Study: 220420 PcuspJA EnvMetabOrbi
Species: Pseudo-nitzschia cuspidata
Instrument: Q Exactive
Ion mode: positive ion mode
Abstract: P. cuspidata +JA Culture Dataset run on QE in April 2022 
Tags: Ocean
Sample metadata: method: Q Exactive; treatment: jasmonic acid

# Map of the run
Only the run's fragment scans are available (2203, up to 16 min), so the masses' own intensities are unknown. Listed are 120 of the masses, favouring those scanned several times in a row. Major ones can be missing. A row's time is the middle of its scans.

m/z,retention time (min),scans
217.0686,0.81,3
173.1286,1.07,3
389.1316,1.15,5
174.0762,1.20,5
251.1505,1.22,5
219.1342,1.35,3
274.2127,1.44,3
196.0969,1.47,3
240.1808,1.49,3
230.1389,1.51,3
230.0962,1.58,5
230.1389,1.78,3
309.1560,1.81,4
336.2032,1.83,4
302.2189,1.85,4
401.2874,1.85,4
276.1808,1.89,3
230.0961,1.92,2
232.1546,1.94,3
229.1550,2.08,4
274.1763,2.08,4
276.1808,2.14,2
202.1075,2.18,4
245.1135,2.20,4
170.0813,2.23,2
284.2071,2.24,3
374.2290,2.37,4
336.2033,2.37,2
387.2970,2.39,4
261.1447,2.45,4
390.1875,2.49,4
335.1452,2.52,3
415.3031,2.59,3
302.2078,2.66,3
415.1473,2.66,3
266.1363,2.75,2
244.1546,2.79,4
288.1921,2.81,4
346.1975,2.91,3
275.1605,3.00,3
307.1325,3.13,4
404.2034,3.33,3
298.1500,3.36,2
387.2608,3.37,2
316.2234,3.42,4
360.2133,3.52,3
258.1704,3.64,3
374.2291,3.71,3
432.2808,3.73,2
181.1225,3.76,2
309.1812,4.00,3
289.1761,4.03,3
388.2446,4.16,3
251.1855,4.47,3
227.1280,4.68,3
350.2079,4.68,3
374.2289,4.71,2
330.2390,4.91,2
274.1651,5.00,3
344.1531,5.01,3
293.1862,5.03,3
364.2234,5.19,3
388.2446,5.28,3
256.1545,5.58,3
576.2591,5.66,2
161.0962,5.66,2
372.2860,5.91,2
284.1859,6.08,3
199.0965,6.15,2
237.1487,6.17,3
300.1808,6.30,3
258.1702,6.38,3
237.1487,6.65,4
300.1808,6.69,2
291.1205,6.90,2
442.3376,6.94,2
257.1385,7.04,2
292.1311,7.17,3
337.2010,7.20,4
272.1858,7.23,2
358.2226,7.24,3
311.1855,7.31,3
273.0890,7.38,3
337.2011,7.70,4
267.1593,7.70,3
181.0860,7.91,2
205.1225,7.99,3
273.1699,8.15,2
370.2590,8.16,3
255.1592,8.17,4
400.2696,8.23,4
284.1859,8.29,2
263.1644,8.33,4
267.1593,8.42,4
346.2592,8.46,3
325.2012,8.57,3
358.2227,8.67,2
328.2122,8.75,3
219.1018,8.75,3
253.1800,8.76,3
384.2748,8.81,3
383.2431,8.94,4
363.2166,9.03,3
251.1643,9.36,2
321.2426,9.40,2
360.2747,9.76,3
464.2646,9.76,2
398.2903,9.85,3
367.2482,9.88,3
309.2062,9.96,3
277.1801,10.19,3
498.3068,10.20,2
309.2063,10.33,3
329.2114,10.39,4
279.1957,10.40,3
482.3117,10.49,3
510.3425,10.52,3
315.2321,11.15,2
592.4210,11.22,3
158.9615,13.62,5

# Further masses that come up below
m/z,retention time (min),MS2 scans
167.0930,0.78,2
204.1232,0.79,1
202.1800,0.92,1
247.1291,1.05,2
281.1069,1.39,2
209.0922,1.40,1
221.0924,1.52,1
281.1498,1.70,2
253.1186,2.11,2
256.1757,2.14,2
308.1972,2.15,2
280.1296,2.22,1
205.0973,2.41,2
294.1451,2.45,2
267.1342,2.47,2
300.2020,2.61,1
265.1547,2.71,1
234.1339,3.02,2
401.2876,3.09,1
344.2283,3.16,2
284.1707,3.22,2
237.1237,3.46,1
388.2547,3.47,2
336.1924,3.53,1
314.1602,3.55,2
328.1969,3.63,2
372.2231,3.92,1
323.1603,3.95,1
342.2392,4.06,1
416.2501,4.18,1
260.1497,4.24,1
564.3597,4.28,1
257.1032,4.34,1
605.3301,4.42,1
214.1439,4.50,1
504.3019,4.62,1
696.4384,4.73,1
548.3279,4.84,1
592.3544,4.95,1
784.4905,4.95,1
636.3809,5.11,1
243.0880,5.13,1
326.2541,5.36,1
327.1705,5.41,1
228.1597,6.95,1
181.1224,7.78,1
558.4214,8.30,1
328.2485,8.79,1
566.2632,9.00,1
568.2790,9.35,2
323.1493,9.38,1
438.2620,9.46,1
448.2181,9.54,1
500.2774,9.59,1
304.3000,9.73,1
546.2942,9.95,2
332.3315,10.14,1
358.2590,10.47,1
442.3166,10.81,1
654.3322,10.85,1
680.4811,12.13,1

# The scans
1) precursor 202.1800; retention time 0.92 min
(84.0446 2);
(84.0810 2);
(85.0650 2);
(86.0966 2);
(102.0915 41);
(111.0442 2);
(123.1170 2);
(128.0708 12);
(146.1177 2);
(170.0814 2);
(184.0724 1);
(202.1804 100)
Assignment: [M+H]+ of C11H23NO2; a weak lead is 4-Hydroxy-1-(2-hydroxyethyl)-2,2,6,6-tetramethylpiperidine, CC1(C)CC(O)CC(C)(C)N1CCO or something close to it. Confidence 0.54.
Chance of each structure for C11H23NO2 [M+H]+:
4-Hydroxy-1-(2-hydroxyethyl)-2,2,6,6-tetramethylpiperidine, CC1(C)CC(O)CC(C)(C)N1CCO: 27%
something else: 73%
Annotated peaks:
m/z 84.0810 C5H10N+
m/z 85.0650 C5H9O+
m/z 86.0966 C5H12N+
m/z 102.0915 C5H12NO+
m/z 123.1170 C9H15+
m/z 202.1804 C11H24NO2+ precursor

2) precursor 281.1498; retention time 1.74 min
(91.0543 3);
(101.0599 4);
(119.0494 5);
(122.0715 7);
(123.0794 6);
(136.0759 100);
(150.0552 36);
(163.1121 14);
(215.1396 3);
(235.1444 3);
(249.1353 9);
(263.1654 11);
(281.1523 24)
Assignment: [M+H]+ of C14H20N2O4; a weak lead is Tyrosyl-Valine, CC(C)C(NC(=O)C(N)Cc1ccc(O)cc1)C(=O)O or something close to it. Confidence 0.54.
Chance of each structure for C14H20N2O4 [M+H]+:
Tyrosyl-Valine, CC(C)C(NC(=O)C(N)Cc1ccc(O)cc1)C(=O)O: 20%
something else: 80%
Annotated peaks:
m/z 101.0599 C5H9O2+
m/z 119.0494 C8H7O+
m/z 136.0759 C8H10NO+
m/z 150.0552 C8H8NO2+
m/z 163.1121 C11H15O+
m/z 281.1523 C14H21N2O4+ precursor

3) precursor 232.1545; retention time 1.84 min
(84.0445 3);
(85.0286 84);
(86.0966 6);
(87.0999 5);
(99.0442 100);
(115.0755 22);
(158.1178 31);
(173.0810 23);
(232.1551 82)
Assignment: Level 3: CAR 4:0 | C11H21NO4 | [M+H]+. Branching and the place of the chain on the backbone are not determined.
Annotated peaks:
m/z 85.0286 C4H5O2+
m/z 86.0966 C5H12N+
m/z 99.0442 C5H7O2+
m/z 115.0755 C6H11O2+
m/z 158.1178 C8H16NO2+
m/z 173.0810 C8H13O4+
m/z 232.1551 C11H22NO4+ precursor

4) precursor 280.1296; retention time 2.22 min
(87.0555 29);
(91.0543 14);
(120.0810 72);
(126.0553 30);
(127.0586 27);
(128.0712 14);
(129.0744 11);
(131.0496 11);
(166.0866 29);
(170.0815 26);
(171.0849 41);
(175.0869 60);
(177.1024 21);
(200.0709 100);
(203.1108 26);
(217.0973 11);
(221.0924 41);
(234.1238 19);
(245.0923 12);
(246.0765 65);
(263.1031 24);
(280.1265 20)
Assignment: Formula C13H17N3O4, ion [M+H]+. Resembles asparaginyl-phenylalanine (O=C(O)C(Cc1ccccc1)NC(=O)C(N)CC(N)=O) but not peak for peak; possibly an isomer.
Annotated peaks:
m/z 87.0555 C3H7N2O+
m/z 91.0543 C7H7+
m/z 120.0810 C8H10N+
m/z 128.0712 C6H10NO2+
m/z 131.0496 C9H7O+
m/z 166.0866 C9H12NO2+
m/z 175.0869 C10H11N2O+
m/z 177.1024 C10H13N2O+
m/z 200.0709 C12H10NO2+
m/z 217.0973 C12H13N2O2+
m/z 221.0924 C11H13N2O3+
m/z 234.1238 C12H16N3O2+
m/z 245.0923 C13H13N2O3+
m/z 263.1031 C13H15N2O4+
m/z 280.1265 C13H18N3O4+ precursor

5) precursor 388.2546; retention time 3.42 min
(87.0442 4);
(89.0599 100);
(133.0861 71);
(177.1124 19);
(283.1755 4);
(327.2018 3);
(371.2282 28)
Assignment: Octaethylene glycol, OCCOCCOCCOCCOCCOCCOCCOCCO; C16H34O9, [M+NH4]+. No standard was run. Confidence 0.91.
Chance of each structure for C16H34O9 [M+NH4]+:
Octaethylene glycol, OCCOCCOCCOCCOCCOCCOCCOCCO: 91%
something else: 9%
Annotated peaks:
m/z 89.0599 C4H9O2+ (piece *CCOCCO)
m/z 177.1124 C8H17O4+ (piece *CCOCCOCCOCCO)
m/z 371.2282 C16H35O9+

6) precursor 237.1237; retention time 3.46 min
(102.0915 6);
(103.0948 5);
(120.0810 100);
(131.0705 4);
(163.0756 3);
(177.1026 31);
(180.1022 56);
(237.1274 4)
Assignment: [M+H]+ of C12H16N2O3; probably methyl (2S)-2-[(2-aminoacetyl)amino]-3-phenylpropanoate, COC(=O)C(Cc1ccccc1)NC(=O)CN or a near isomer. Confidence 0.74.
Annotated peaks:
m/z 102.0915 C5H12NO+
m/z 120.0810 C8H10N+
m/z 177.1026 C10H13N2O+
m/z 180.1022 C10H14NO2+

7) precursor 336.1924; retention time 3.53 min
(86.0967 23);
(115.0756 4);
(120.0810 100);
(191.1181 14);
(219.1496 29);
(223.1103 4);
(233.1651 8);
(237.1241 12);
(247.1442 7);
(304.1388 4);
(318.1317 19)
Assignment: [M+H]+ of C17H25N3O4; a weak lead is Ala-Val-Phe, CC(N)C(=O)NC(C(=O)NC(Cc1ccccc1)C(=O)O)C(C)C or something close to it. Confidence 0.50.
Annotated peaks:
m/z 86.0967 C5H12N+
m/z 115.0756 C6H11O2+
m/z 120.0810 C8H10N+
m/z 191.1181 C11H15N2O+
m/z 219.1496 C13H19N2O+
m/z 233.1651 C14H21N2O+
m/z 237.1241 C12H17N2O3+
m/z 247.1442 C14H19N2O2+

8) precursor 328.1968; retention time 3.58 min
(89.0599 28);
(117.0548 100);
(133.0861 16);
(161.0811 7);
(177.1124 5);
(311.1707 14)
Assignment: [M+NH4]+ of C13H26O8, probably COC(=O)COCCOCCOCCOCCOCCO. Confidence 0.73. Class: Carboxylic acids and derivatives.
Chance of each structure for C13H26O8 [M+NH4]+:
COC(=O)COCCOCCOCCOCCOCCO: 73%
something else: 27%
Annotated peaks:
m/z 89.0599 C4H9O2+ (piece *CCOCCO)
m/z 117.0548 C5H9O3+
m/z 161.0811 C7H13O4+
m/z 177.1124 C8H17O4+ (piece *CCOCCOCCOCCO)
m/z 311.1707 C13H27O8+

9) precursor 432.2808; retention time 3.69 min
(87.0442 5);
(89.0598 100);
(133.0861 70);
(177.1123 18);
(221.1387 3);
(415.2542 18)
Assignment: [M+NH4]+ of C18H38O10, probably Nonaethylene glycol, OCCOCCOCCOCCOCCOCCOCCOCCOCCO. Confidence 0.88.
Chance of each structure for C18H38O10 [M+NH4]+:
Nonaethylene glycol, OCCOCCOCCOCCOCCOCCOCCOCCOCCO: 88%
something else: 12%
Annotated peaks:
m/z 87.0442 C4H7O2+
m/z 89.0598 C4H9O2+ (piece *CCOCCO)
m/z 177.1123 C8H17O4+ (piece *CCOCCOCCOCCO)
m/z 415.2542 C18H39O10+

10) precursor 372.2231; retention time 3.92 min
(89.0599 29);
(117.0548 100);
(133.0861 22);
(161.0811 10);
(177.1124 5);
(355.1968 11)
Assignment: [M+NH4]+ of C15H30O9, probably COC(=O)COCCOCCOCCOCCOCCOCCO. Confidence 0.73.
Chance of each structure for C15H30O9 [M+NH4]+:
COC(=O)COCCOCCOCCOCCOCCOCCO: 73%
O=C(O)CCOCCOCCOCCOCCOCCOCCO: 5%
something else: 22%
Annotated peaks:
m/z 89.0599 C4H9O2+ (piece *CCOCCO)
m/z 117.0548 C5H9O3+
m/z 161.0811 C7H13O4+
m/z 177.1124 C8H17O4+ (piece *CCOCCOCCOCCO)
m/z 355.1968 C15H31O9+

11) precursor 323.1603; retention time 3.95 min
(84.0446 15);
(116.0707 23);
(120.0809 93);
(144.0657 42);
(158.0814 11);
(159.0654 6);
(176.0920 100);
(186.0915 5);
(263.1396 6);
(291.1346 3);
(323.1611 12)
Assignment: [M+H]+ of C16H22N2O5; probably COC(=O)CCC(NC(=O)C(N)Cc1ccccc1)C(=O)OC or a near isomer. Confidence 0.73. Class: Carboxylic acids and derivatives.
Annotated peaks:
m/z 84.0446 C4H6NO+
m/z 116.0707 C5H10NO2+
m/z 120.0809 C8H10N+
m/z 144.0657 C6H10NO3+
m/z 158.0814 C7H12NO3+
m/z 159.0654 C7H11O4+
m/z 176.0920 C7H14NO4+
m/z 186.0915 C12H12NO+
m/z 263.1396 C14H19N2O3+
m/z 323.1611 C16H23N2O5+ precursor

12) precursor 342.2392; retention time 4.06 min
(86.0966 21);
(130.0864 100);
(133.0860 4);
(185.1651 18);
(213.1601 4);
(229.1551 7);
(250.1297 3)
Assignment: [M+H]+ of C17H31N3O4; a weak lead is Leu-Ile-Pro, CCC(C)C(NC(=O)C(N)CC(C)C)C(=O)N1CCCC1C(=O)O or something close to it. Confidence 0.50.
Annotated peaks:
m/z 86.0966 C5H12N+
m/z 130.0864 C6H12NO2+
m/z 185.1651 C10H21N2O+
m/z 213.1601 C11H21N2O2+
m/z 229.1551 C11H21N2O3+

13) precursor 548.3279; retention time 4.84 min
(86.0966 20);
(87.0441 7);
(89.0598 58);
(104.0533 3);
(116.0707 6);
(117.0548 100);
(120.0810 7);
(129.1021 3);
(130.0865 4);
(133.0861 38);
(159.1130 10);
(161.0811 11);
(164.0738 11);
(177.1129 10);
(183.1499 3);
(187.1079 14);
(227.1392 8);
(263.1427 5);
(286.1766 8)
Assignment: Tentatively COC(=O)COCCOCCOCCOCCOCCOCCOCCOCCOCCOCCO (C23H46O13, [M+NH4]+). Confidence 0.69.
Chance of each structure for C23H46O13 [M+NH4]+:
COC(=O)COCCOCCOCCOCCOCCOCCOCCOCCOCCOCCO: 69%
O=C(O)CCOCCOCCOCCOCCOCCOCCOCCOCCOCCOCCO: 4%
something else: 27%
Annotated peaks:
m/z 87.0441 C4H7O2+
m/z 89.0598 C4H9O2+
m/z 117.0548 C5H9O3+
m/z 161.0811 C7H13O4+
m/z 177.1129 C8H17O4+
m/z 263.1427 C19H19O+

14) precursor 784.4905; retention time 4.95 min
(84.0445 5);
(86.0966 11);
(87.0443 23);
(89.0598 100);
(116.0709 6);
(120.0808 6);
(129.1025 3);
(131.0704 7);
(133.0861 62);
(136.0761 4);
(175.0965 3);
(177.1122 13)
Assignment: [M+NH4]+ of C34H70O18, probably HO-PEG17-OH, OCCOCCOCCOCCOCCOCCOCCOCCOCCOCCOCCOCCOCCOCCOCCOCCOCCO. Confidence 0.86.
Chance of each structure for C34H70O18 [M+NH4]+:
HO-PEG17-OH, OCCOCCOCCOCCOCCOCCOCCOCCOCCOCCOCCOCCOCCOCCOCCOCCOCCO: 86%
something else: 14%
Annotated peaks:
m/z 87.0443 C4H7O2+
m/z 89.0598 C4H9O2+ (piece *CCOCCO)
m/z 131.0704 C6H11O3+
m/z 177.1122 C8H17O4+ (piece *CCOCCOCCOCCO)

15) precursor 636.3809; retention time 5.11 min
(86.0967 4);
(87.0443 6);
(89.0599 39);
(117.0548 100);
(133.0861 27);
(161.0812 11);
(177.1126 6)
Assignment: [M+NH4]+ of C27H54O15, probably COC(=O)COCCOCCOCCOCCOCCOCCOCCOCCOCCOCCOCCOCCO. Confidence 0.73.
Chance of each structure for C27H54O15 [M+NH4]+:
COC(=O)COCCOCCOCCOCCOCCOCCOCCOCCOCCOCCOCCOCCO: 73%
O=C(O)CCOCCOCCOCCOCCOCCOCCOCCOCCOCCOCCOCCOCCO: 6%
something else: 21%
Annotated peaks:
m/z 87.0443 C4H7O2+
m/z 89.0599 C4H9O2+ (piece *CCOCCO)
m/z 117.0548 C5H9O3+
m/z 161.0812 C7H13O4+
m/z 177.1126 C8H17O4+ (piece *CCOCCOCCOCCO)

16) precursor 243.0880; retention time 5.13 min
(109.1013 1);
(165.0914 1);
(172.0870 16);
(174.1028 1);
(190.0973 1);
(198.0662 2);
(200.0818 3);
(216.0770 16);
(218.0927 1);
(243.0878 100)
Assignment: Putatively lumichrome (C12H10N4O2, [M+H]+): n1c2cc(C)c(C)cc2nc2c(O)nc(O)nc12.
Annotated peaks:
m/z 172.0870 C10H10N3+
m/z 198.0662 C11H8N3O+
m/z 200.0818 C11H10N3O+
m/z 216.0770 C11H10N3O2+
m/z 243.0878 C12H11N4O2+ precursor

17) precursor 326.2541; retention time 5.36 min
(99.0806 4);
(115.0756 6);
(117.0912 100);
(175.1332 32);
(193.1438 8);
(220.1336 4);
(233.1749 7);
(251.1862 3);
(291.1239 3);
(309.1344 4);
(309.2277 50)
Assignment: [M+NH4]+ of C15H32O6; a weak lead is PPG (5), CC(O)COC(C)COC(C)COC(C)COC(C)CO or something close to it. Confidence 0.57. Class: Organooxygen compounds.
Chance of each structure for C15H32O6 [M+NH4]+:
PPG (5), CC(O)COC(C)COC(C)COC(C)COC(C)CO: 33%
OCCCOCCCOCCCOCCCOCCCO: 22%
CC(O)COCC(C)OCC(C)OCC(C)OCC(C)O (in silico): 6%
CC(O)COC(C)COCC(C)OCC(C)OCC(C)O: 4%
CC(O)COCC(C)OC(C)COCC(C)OC(C)CO: 3%
something else: 32%
Annotated peaks:
m/z 99.0806 C6H11O+
m/z 115.0756 C6H11O2+
m/z 117.0912 C6H13O2+
m/z 175.1332 C9H19O3+
m/z 193.1438 C9H21O4+
m/z 233.1749 C12H25O4+
m/z 309.2277 C15H33O6+

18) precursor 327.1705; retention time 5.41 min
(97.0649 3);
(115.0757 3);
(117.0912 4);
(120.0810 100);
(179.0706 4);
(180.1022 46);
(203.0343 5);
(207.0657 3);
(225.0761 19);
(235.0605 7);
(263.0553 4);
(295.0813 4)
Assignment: [M+H]+ of C19H22N2O3; probably COC(=O)C(Cc1ccccc1)NC(=O)C(N)Cc1ccccc1 or a near isomer. Confidence 0.74. Class: Carboxylic acids and derivatives.
Annotated peaks:
m/z 120.0810 C8H10N+
m/z 179.0706 C10H11O3+
m/z 180.1022 C10H14NO2+

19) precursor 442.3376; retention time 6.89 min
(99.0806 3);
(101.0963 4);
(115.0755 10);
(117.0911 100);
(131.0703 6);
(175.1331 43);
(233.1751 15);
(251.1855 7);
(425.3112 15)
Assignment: [M+NH4]+ of C21H44O8, probably PPG (7), CC(O)COC(C)COC(C)COC(C)COC(C)COC(C)COC(C)CO. Confidence 0.75.
Chance of each structure for C21H44O8 [M+NH4]+:
PPG (7), CC(O)COC(C)COC(C)COC(C)COC(C)COC(C)COC(C)CO: 75%
CC(O)COCC(C)OCC(C)OCC(C)OCC(C)OCC(C)OCC(C)O: 4%
something else: 21%
Annotated peaks:
m/z 115.0755 C6H11O2+
m/z 117.0911 C6H13O2+
m/z 131.0703 C6H11O3+
m/z 175.1331 C9H19O3+
m/z 233.1751 C12H25O4+
m/z 251.1855 C12H27O5+
m/z 425.3112 C21H45O8+

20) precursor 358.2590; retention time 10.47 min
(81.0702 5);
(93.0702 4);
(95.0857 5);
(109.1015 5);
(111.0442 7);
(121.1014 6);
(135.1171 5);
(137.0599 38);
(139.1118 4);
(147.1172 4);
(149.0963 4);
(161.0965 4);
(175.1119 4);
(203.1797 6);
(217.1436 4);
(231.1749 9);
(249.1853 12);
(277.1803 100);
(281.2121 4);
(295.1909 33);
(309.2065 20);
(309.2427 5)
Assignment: [M+NH4]+ of C19H32O5; a weak lead is COC(=O)CCCCCCCCCCC1(OC)OC(=O)C(C)=C1C or something close to it. Confidence 0.57.
Annotated peaks:
m/z 81.0702 C6H9+
m/z 95.0857 C7H11+
m/z 109.1015 C8H13+
m/z 111.0442 C6H7O2+
m/z 135.1171 C10H15+
m/z 137.0599 C8H9O2+
m/z 139.1118 C9H15O+
m/z 149.0963 C10H13O+
m/z 161.0965 C11H13O+
m/z 231.1749 C16H23O+
m/z 249.1853 C16H25O2+
m/z 277.1803 C17H25O3+
m/z 281.2121 C17H29O3+
m/z 295.1909 C17H27O4+
m/z 309.2065 C18H29O4+

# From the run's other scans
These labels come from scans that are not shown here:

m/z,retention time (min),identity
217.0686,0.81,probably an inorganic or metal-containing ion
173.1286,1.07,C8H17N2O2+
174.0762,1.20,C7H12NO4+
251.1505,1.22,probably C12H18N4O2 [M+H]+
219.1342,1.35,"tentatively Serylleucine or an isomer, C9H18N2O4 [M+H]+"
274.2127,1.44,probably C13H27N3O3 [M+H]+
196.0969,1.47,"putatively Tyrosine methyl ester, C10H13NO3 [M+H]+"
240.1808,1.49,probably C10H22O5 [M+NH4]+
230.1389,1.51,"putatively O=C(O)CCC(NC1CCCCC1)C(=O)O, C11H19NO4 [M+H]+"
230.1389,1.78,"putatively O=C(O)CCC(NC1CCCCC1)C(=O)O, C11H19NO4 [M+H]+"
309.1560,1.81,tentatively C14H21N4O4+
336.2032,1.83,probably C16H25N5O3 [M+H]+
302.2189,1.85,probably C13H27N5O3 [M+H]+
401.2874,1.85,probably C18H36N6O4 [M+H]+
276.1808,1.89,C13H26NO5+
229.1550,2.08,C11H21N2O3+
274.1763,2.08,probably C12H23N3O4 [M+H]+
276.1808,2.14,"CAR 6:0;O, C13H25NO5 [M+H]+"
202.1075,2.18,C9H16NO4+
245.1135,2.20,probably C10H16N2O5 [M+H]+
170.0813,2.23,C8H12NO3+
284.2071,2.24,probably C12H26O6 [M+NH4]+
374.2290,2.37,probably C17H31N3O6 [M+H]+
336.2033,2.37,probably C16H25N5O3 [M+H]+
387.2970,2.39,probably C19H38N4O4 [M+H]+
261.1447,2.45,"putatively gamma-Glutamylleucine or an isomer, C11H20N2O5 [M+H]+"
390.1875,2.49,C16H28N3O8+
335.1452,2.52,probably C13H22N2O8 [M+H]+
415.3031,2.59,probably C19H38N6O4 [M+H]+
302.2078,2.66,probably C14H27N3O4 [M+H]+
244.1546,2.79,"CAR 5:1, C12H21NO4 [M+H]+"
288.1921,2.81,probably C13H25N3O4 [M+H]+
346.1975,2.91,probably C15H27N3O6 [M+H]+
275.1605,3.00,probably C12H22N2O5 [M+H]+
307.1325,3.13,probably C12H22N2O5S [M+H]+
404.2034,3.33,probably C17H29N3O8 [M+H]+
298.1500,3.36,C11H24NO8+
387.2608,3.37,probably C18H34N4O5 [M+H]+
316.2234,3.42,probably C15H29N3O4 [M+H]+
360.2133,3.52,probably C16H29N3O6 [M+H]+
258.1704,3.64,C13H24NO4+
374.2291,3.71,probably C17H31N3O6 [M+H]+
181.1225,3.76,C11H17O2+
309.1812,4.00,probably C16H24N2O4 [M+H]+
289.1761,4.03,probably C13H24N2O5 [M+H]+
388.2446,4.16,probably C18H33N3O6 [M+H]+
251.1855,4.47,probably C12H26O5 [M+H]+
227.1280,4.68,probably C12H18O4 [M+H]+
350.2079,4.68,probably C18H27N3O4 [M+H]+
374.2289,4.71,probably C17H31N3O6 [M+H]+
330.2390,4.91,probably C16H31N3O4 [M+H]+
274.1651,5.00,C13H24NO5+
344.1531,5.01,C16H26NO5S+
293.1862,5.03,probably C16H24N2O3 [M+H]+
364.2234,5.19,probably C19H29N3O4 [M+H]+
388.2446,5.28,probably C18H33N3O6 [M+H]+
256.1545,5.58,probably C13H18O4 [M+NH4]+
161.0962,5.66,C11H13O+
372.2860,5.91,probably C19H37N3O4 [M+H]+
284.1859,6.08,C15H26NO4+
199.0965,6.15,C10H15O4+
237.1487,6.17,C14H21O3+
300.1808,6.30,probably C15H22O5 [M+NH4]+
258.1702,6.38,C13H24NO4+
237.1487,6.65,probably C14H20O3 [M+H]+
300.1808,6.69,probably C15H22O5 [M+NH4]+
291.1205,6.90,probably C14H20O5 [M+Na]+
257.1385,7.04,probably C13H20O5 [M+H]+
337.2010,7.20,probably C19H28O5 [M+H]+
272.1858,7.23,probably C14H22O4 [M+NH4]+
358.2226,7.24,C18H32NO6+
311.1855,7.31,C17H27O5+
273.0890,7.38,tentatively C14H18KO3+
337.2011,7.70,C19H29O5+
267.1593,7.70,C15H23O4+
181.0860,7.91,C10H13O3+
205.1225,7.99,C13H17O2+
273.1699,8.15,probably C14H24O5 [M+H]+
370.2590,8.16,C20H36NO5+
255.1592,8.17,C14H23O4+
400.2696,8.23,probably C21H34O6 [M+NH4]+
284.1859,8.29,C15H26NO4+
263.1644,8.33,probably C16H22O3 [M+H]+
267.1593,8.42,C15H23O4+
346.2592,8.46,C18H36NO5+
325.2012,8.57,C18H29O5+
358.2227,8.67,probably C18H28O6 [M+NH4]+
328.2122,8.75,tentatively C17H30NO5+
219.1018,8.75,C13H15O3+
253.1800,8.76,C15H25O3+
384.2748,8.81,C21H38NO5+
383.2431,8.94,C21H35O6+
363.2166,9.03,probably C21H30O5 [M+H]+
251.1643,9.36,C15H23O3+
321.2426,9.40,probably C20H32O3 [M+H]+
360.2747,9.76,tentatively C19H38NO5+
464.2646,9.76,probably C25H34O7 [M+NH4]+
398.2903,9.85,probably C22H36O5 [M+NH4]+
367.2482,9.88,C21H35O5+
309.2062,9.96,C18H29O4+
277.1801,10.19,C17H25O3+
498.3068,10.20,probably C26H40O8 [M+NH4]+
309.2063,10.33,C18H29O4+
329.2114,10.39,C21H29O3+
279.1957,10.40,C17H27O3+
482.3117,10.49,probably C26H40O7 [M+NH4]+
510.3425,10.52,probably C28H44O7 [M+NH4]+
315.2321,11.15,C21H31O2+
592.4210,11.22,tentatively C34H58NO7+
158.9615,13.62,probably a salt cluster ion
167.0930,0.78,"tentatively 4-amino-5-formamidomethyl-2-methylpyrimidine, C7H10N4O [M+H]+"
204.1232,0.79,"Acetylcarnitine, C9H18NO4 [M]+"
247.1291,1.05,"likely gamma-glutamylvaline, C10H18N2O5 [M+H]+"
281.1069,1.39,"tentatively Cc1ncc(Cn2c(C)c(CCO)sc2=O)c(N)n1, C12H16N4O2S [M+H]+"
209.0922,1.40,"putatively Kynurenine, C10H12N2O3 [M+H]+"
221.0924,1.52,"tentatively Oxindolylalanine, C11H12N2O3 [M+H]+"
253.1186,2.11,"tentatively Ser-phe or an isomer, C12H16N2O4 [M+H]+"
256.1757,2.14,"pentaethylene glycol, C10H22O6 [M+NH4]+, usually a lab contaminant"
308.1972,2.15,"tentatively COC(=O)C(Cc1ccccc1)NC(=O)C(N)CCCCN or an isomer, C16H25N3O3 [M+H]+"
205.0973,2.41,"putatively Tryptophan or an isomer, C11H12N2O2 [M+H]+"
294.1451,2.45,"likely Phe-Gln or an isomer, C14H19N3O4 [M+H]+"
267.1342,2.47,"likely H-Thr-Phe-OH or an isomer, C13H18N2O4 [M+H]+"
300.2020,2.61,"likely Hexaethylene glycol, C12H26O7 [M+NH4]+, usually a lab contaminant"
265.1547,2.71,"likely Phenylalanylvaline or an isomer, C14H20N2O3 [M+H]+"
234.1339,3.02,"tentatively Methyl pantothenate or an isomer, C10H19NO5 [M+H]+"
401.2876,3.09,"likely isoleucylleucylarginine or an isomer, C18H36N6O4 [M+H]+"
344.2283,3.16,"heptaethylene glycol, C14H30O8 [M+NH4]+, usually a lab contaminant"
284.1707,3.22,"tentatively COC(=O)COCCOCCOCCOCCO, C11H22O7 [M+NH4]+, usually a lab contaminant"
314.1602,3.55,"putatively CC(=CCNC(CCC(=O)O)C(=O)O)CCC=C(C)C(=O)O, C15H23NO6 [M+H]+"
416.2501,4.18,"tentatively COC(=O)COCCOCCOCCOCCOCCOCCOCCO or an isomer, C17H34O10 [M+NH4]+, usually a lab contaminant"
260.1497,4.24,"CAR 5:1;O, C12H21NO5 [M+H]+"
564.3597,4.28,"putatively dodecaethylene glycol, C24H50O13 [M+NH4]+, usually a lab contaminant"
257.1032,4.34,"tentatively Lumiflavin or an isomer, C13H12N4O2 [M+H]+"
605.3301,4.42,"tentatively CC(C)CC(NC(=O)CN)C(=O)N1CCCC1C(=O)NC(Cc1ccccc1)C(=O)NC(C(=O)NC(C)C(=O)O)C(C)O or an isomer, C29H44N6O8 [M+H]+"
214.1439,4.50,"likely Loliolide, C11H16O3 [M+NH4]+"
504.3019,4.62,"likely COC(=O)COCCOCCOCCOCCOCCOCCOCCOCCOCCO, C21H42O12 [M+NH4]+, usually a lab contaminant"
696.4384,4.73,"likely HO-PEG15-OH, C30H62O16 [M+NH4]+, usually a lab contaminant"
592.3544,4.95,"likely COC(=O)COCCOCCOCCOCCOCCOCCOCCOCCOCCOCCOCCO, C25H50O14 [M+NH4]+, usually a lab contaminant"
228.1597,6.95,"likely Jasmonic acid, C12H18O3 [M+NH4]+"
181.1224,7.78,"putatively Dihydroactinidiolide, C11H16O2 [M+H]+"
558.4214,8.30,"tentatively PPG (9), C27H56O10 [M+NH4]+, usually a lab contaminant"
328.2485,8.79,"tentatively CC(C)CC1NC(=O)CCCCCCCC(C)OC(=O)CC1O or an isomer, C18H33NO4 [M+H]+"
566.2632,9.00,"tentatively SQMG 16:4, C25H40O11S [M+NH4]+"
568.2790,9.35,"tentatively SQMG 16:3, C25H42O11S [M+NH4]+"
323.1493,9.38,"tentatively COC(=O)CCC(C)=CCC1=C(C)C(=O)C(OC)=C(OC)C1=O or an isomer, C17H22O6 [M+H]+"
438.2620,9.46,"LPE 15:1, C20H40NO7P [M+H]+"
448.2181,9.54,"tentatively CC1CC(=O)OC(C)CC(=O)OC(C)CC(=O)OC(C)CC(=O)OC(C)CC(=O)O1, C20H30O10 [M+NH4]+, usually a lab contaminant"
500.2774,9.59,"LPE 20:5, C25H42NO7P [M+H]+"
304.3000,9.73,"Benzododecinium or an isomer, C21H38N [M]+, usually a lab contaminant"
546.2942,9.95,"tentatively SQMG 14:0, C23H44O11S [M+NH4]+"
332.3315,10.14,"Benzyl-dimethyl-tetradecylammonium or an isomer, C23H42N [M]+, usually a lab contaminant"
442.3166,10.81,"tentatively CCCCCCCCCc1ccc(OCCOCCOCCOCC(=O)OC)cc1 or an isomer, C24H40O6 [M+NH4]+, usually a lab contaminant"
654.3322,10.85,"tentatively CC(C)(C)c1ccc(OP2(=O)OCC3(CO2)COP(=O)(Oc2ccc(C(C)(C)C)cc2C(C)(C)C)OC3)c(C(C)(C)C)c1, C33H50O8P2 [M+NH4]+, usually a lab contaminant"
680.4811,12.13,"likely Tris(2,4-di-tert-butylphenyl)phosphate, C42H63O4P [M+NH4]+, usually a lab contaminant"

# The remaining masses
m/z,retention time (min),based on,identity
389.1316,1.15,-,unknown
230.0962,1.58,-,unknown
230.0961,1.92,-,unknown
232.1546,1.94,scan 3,"CAR 4:0, C11H21NO4 [M+H]+"
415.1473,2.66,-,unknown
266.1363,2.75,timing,probably [M+Na]+ of the molecule that gives 244.1546 (CAR 5:1)
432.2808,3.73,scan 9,"likely Nonaethylene glycol, C18H38O10 [M+NH4]+, usually a lab contaminant"
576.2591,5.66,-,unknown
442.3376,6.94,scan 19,"likely PPG (7), C21H44O8 [M+NH4]+, usually a lab contaminant"
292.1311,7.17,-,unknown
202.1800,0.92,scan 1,"tentatively 4-Hydroxy-1-(2-hydroxyethyl)-2,2,6,6-tetramethylpiperidine or an isomer, C11H23NO2 [M+H]+, usually a lab contaminant"
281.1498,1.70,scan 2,"tentatively Tyrosyl-Valine or an isomer, C14H20N2O4 [M+H]+"
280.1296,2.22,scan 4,"tentatively asparaginyl-phenylalanine or an isomer, C13H17N3O4 [M+H]+"
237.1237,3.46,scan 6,"likely methyl (2S)-2-[(2-aminoacetyl)amino]-3-phenylpropanoate or an isomer, C12H16N2O3 [M+H]+"
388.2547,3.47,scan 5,"Octaethylene glycol, C16H34O9 [M+NH4]+, usually a lab contaminant"
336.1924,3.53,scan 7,"tentatively Ala-Val-Phe or an isomer, C17H25N3O4 [M+H]+"
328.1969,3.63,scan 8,"likely COC(=O)COCCOCCOCCOCCOCCO, C13H26O8 [M+NH4]+, usually a lab contaminant"
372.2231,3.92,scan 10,"likely COC(=O)COCCOCCOCCOCCOCCOCCO, C15H30O9 [M+NH4]+, usually a lab contaminant"
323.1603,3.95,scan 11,"likely COC(=O)CCC(NC(=O)C(N)Cc1ccccc1)C(=O)OC or an isomer, C16H22N2O5 [M+H]+"
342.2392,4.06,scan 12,"tentatively Leu-Ile-Pro or an isomer, C17H31N3O4 [M+H]+"
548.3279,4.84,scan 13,"tentatively COC(=O)COCCOCCOCCOCCOCCOCCOCCOCCOCCOCCO, C23H46O13 [M+NH4]+, usually a lab contaminant"
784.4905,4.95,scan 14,"likely HO-PEG17-OH, C34H70O18 [M+NH4]+, usually a lab contaminant"
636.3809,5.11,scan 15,"likely COC(=O)COCCOCCOCCOCCOCCOCCOCCOCCOCCOCCOCCOCCO, C27H54O15 [M+NH4]+, usually a lab contaminant"
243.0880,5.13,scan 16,"putatively lumichrome, C12H10N4O2 [M+H]+"
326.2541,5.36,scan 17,"tentatively PPG (5) or an isomer, C15H32O6 [M+NH4]+, usually a lab contaminant"
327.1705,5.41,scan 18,"likely COC(=O)C(Cc1ccccc1)NC(=O)C(N)Cc1ccccc1 or an isomer, C19H22N2O3 [M+H]+"
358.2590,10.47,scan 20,"tentatively COC(=O)CCCCCCCCCCC1(OC)OC(=O)C(C)=C1C or an isomer, C19H32O5 [M+NH4]+"

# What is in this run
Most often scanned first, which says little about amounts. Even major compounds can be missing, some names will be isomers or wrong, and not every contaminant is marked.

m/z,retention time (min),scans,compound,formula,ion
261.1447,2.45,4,putatively gamma-Glutamylleucine or an isomer,C11H20N2O5,[M+H]+
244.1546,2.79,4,CAR 5:1,C12H21NO4,[M+H]+
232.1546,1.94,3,CAR 4:0,C11H21NO4,[M+H]+
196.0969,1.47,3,putatively Tyrosine methyl ester,C10H13NO3,[M+H]+
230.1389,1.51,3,putatively O=C(O)CCC(NC1CCCCC1)C(=O)O,C11H19NO4,[M+H]+
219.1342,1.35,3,tentatively Serylleucine or an isomer,C9H18N2O4,[M+H]+
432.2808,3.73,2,"likely Nonaethylene glycol, usually a lab contaminant",C18H38O10,[M+NH4]+
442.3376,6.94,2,"likely PPG (7), usually a lab contaminant",C21H44O8,[M+NH4]+
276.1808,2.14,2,CAR 6:0;O,C13H25NO5,[M+H]+
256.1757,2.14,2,"pentaethylene glycol, usually a lab contaminant",C10H22O6,[M+NH4]+
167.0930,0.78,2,tentatively 4-amino-5-formamidomethyl-2-methylpyrimidine,C7H10N4O,[M+H]+
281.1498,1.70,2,tentatively Tyrosyl-Valine or an isomer,C14H20N2O4,[M+H]+
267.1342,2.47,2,likely H-Thr-Phe-OH or an isomer,C13H18N2O4,[M+H]+
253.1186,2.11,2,tentatively Ser-phe or an isomer,C12H16N2O4,[M+H]+
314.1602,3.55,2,putatively CC(=CCNC(CCC(=O)O)C(=O)O)CCC=C(C)C(=O)O,C15H23NO6,[M+H]+
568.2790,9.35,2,tentatively SQMG 16:3,C25H42O11S,[M+NH4]+
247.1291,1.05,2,likely gamma-glutamylvaline,C10H18N2O5,[M+H]+
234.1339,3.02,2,tentatively Methyl pantothenate or an isomer,C10H19NO5,[M+H]+
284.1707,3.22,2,"tentatively COC(=O)COCCOCCOCCOCCO, usually a lab contaminant",C11H22O7,[M+NH4]+
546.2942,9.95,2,tentatively SQMG 14:0,C23H44O11S,[M+NH4]+
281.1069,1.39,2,tentatively Cc1ncc(Cn2c(C)c(CCO)sc2=O)c(N)n1,C12H16N4O2S,[M+H]+
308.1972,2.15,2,tentatively COC(=O)C(Cc1ccccc1)NC(=O)C(N)CCCCN or an isomer,C16H25N3O3,[M+H]+
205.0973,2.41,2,putatively Tryptophan or an isomer,C11H12N2O2,[M+H]+
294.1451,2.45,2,likely Phe-Gln or an isomer,C14H19N3O4,[M+H]+
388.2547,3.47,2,"Octaethylene glycol, usually a lab contaminant",C16H34O9,[M+NH4]+
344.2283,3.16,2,"heptaethylene glycol, usually a lab contaminant",C14H30O8,[M+NH4]+
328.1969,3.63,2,"likely COC(=O)COCCOCCOCCOCCOCCO, usually a lab contaminant",C13H26O8,[M+NH4]+
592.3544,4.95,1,"likely COC(=O)COCCOCCOCCOCCOCCOCCOCCOCCOCCOCCOCCO, usually a lab contaminant",C25H50O14,[M+NH4]+
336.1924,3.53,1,tentatively Ala-Val-Phe or an isomer,C17H25N3O4,[M+H]+
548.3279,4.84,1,"tentatively COC(=O)COCCOCCOCCOCCOCCOCCOCCOCCOCCOCCO, usually a lab contaminant",C23H46O13,[M+NH4]+
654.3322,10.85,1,"tentatively CC(C)(C)c1ccc(OP2(=O)OCC3(CO2)COP(=O)(Oc2ccc(C(C)(C)C)cc2C(C)(C)C)OC3)c(C(C)(C)C)c1, usually a lab contaminant",C33H50O8P2,[M+NH4]+
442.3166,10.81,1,"tentatively CCCCCCCCCc1ccc(OCCOCCOCCOCC(=O)OC)cc1 or an isomer, usually a lab contaminant",C24H40O6,[M+NH4]+
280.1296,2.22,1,tentatively asparaginyl-phenylalanine or an isomer,C13H17N3O4,[M+H]+
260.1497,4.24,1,CAR 5:1;O,C12H21NO5,[M+H]+
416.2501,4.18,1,"tentatively COC(=O)COCCOCCOCCOCCOCCOCCOCCO or an isomer, usually a lab contaminant",C17H34O10,[M+NH4]+
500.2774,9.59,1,LPE 20:5,C25H42NO7P,[M+H]+
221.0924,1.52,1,tentatively Oxindolylalanine,C11H12N2O3,[M+H]+
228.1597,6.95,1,likely Jasmonic acid,C12H18O3,[M+NH4]+
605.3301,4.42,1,tentatively CC(C)CC(NC(=O)CN)C(=O)N1CCCC1C(=O)NC(Cc1ccccc1)C(=O)NC(C(=O)NC(C)C(=O)O)C(C)O or an isomer,C29H44N6O8,[M+H]+
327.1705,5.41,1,likely COC(=O)C(Cc1ccccc1)NC(=O)C(N)Cc1ccccc1 or an isomer,C19H22N2O3,[M+H]+
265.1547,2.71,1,likely Phenylalanylvaline or an isomer,C14H20N2O3,[M+H]+
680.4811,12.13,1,"likely Tris(2,4-di-tert-butylphenyl)phosphate, usually a lab contaminant",C42H63O4P,[M+NH4]+
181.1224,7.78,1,putatively Dihydroactinidiolide,C11H16O2,[M+H]+
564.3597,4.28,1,"putatively dodecaethylene glycol, usually a lab contaminant",C24H50O13,[M+NH4]+
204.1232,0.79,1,Acetylcarnitine,C9H18NO4,[M]+
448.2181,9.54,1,"tentatively CC1CC(=O)OC(C)CC(=O)OC(C)CC(=O)OC(C)CC(=O)OC(C)CC(=O)O1, usually a lab contaminant",C20H30O10,[M+NH4]+
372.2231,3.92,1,"likely COC(=O)COCCOCCOCCOCCOCCOCCO, usually a lab contaminant",C15H30O9,[M+NH4]+
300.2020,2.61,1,"likely Hexaethylene glycol, usually a lab contaminant",C12H26O7,[M+NH4]+
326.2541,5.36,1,"tentatively PPG (5) or an isomer, usually a lab contaminant",C15H32O6,[M+NH4]+
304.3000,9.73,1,"Benzododecinium or an isomer, usually a lab contaminant",C21H38N,[M]+
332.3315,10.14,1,"Benzyl-dimethyl-tetradecylammonium or an isomer, usually a lab contaminant",C23H42N,[M]+
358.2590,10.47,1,tentatively COC(=O)CCCCCCCCCCC1(OC)OC(=O)C(C)=C1C or an isomer,C19H32O5,[M+NH4]+
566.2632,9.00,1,tentatively SQMG 16:4,C25H40O11S,[M+NH4]+
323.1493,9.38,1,tentatively COC(=O)CCC(C)=CCC1=C(C)C(=O)C(OC)=C(OC)C1=O or an isomer,C17H22O6,[M+H]+
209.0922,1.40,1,putatively Kynurenine,C10H12N2O3,[M+H]+
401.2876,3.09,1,likely isoleucylleucylarginine or an isomer,C18H36N6O4,[M+H]+
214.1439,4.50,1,likely Loliolide,C11H16O3,[M+NH4]+
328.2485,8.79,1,tentatively CC(C)CC1NC(=O)CCCCCCCC(C)OC(=O)CC1O or an isomer,C18H33NO4,[M+H]+
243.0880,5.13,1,putatively lumichrome,C12H10N4O2,[M+H]+
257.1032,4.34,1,tentatively Lumiflavin or an isomer,C13H12N4O2,[M+H]+
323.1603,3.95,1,likely COC(=O)CCC(NC(=O)C(N)Cc1ccccc1)C(=O)OC or an isomer,C16H22N2O5,[M+H]+
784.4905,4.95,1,"likely HO-PEG17-OH, usually a lab contaminant",C34H70O18,[M+NH4]+
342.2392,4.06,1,tentatively Leu-Ile-Pro or an isomer,C17H31N3O4,[M+H]+
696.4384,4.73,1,"likely HO-PEG15-OH, usually a lab contaminant",C30H62O16,[M+NH4]+
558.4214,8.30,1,"tentatively PPG (9), usually a lab contaminant",C27H56O10,[M+NH4]+
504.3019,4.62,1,"likely COC(=O)COCCOCCOCCOCCOCCOCCOCCOCCOCCO, usually a lab contaminant",C21H42O12,[M+NH4]+
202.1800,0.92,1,"tentatively 4-Hydroxy-1-(2-hydroxyethyl)-2,2,6,6-tetramethylpiperidine or an isomer, usually a lab contaminant",C11H23NO2,[M+H]+
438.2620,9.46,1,LPE 15:1,C20H40NO7P,[M+H]+
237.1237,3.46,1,likely methyl (2S)-2-[(2-aminoacetyl)amino]-3-phenylpropanoate or an isomer,C12H16N2O3,[M+H]+
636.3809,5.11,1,"likely COC(=O)COCCOCCOCCOCCOCCOCCOCCOCCOCCOCCOCCOCCO, usually a lab contaminant",C27H54O15,[M+NH4]+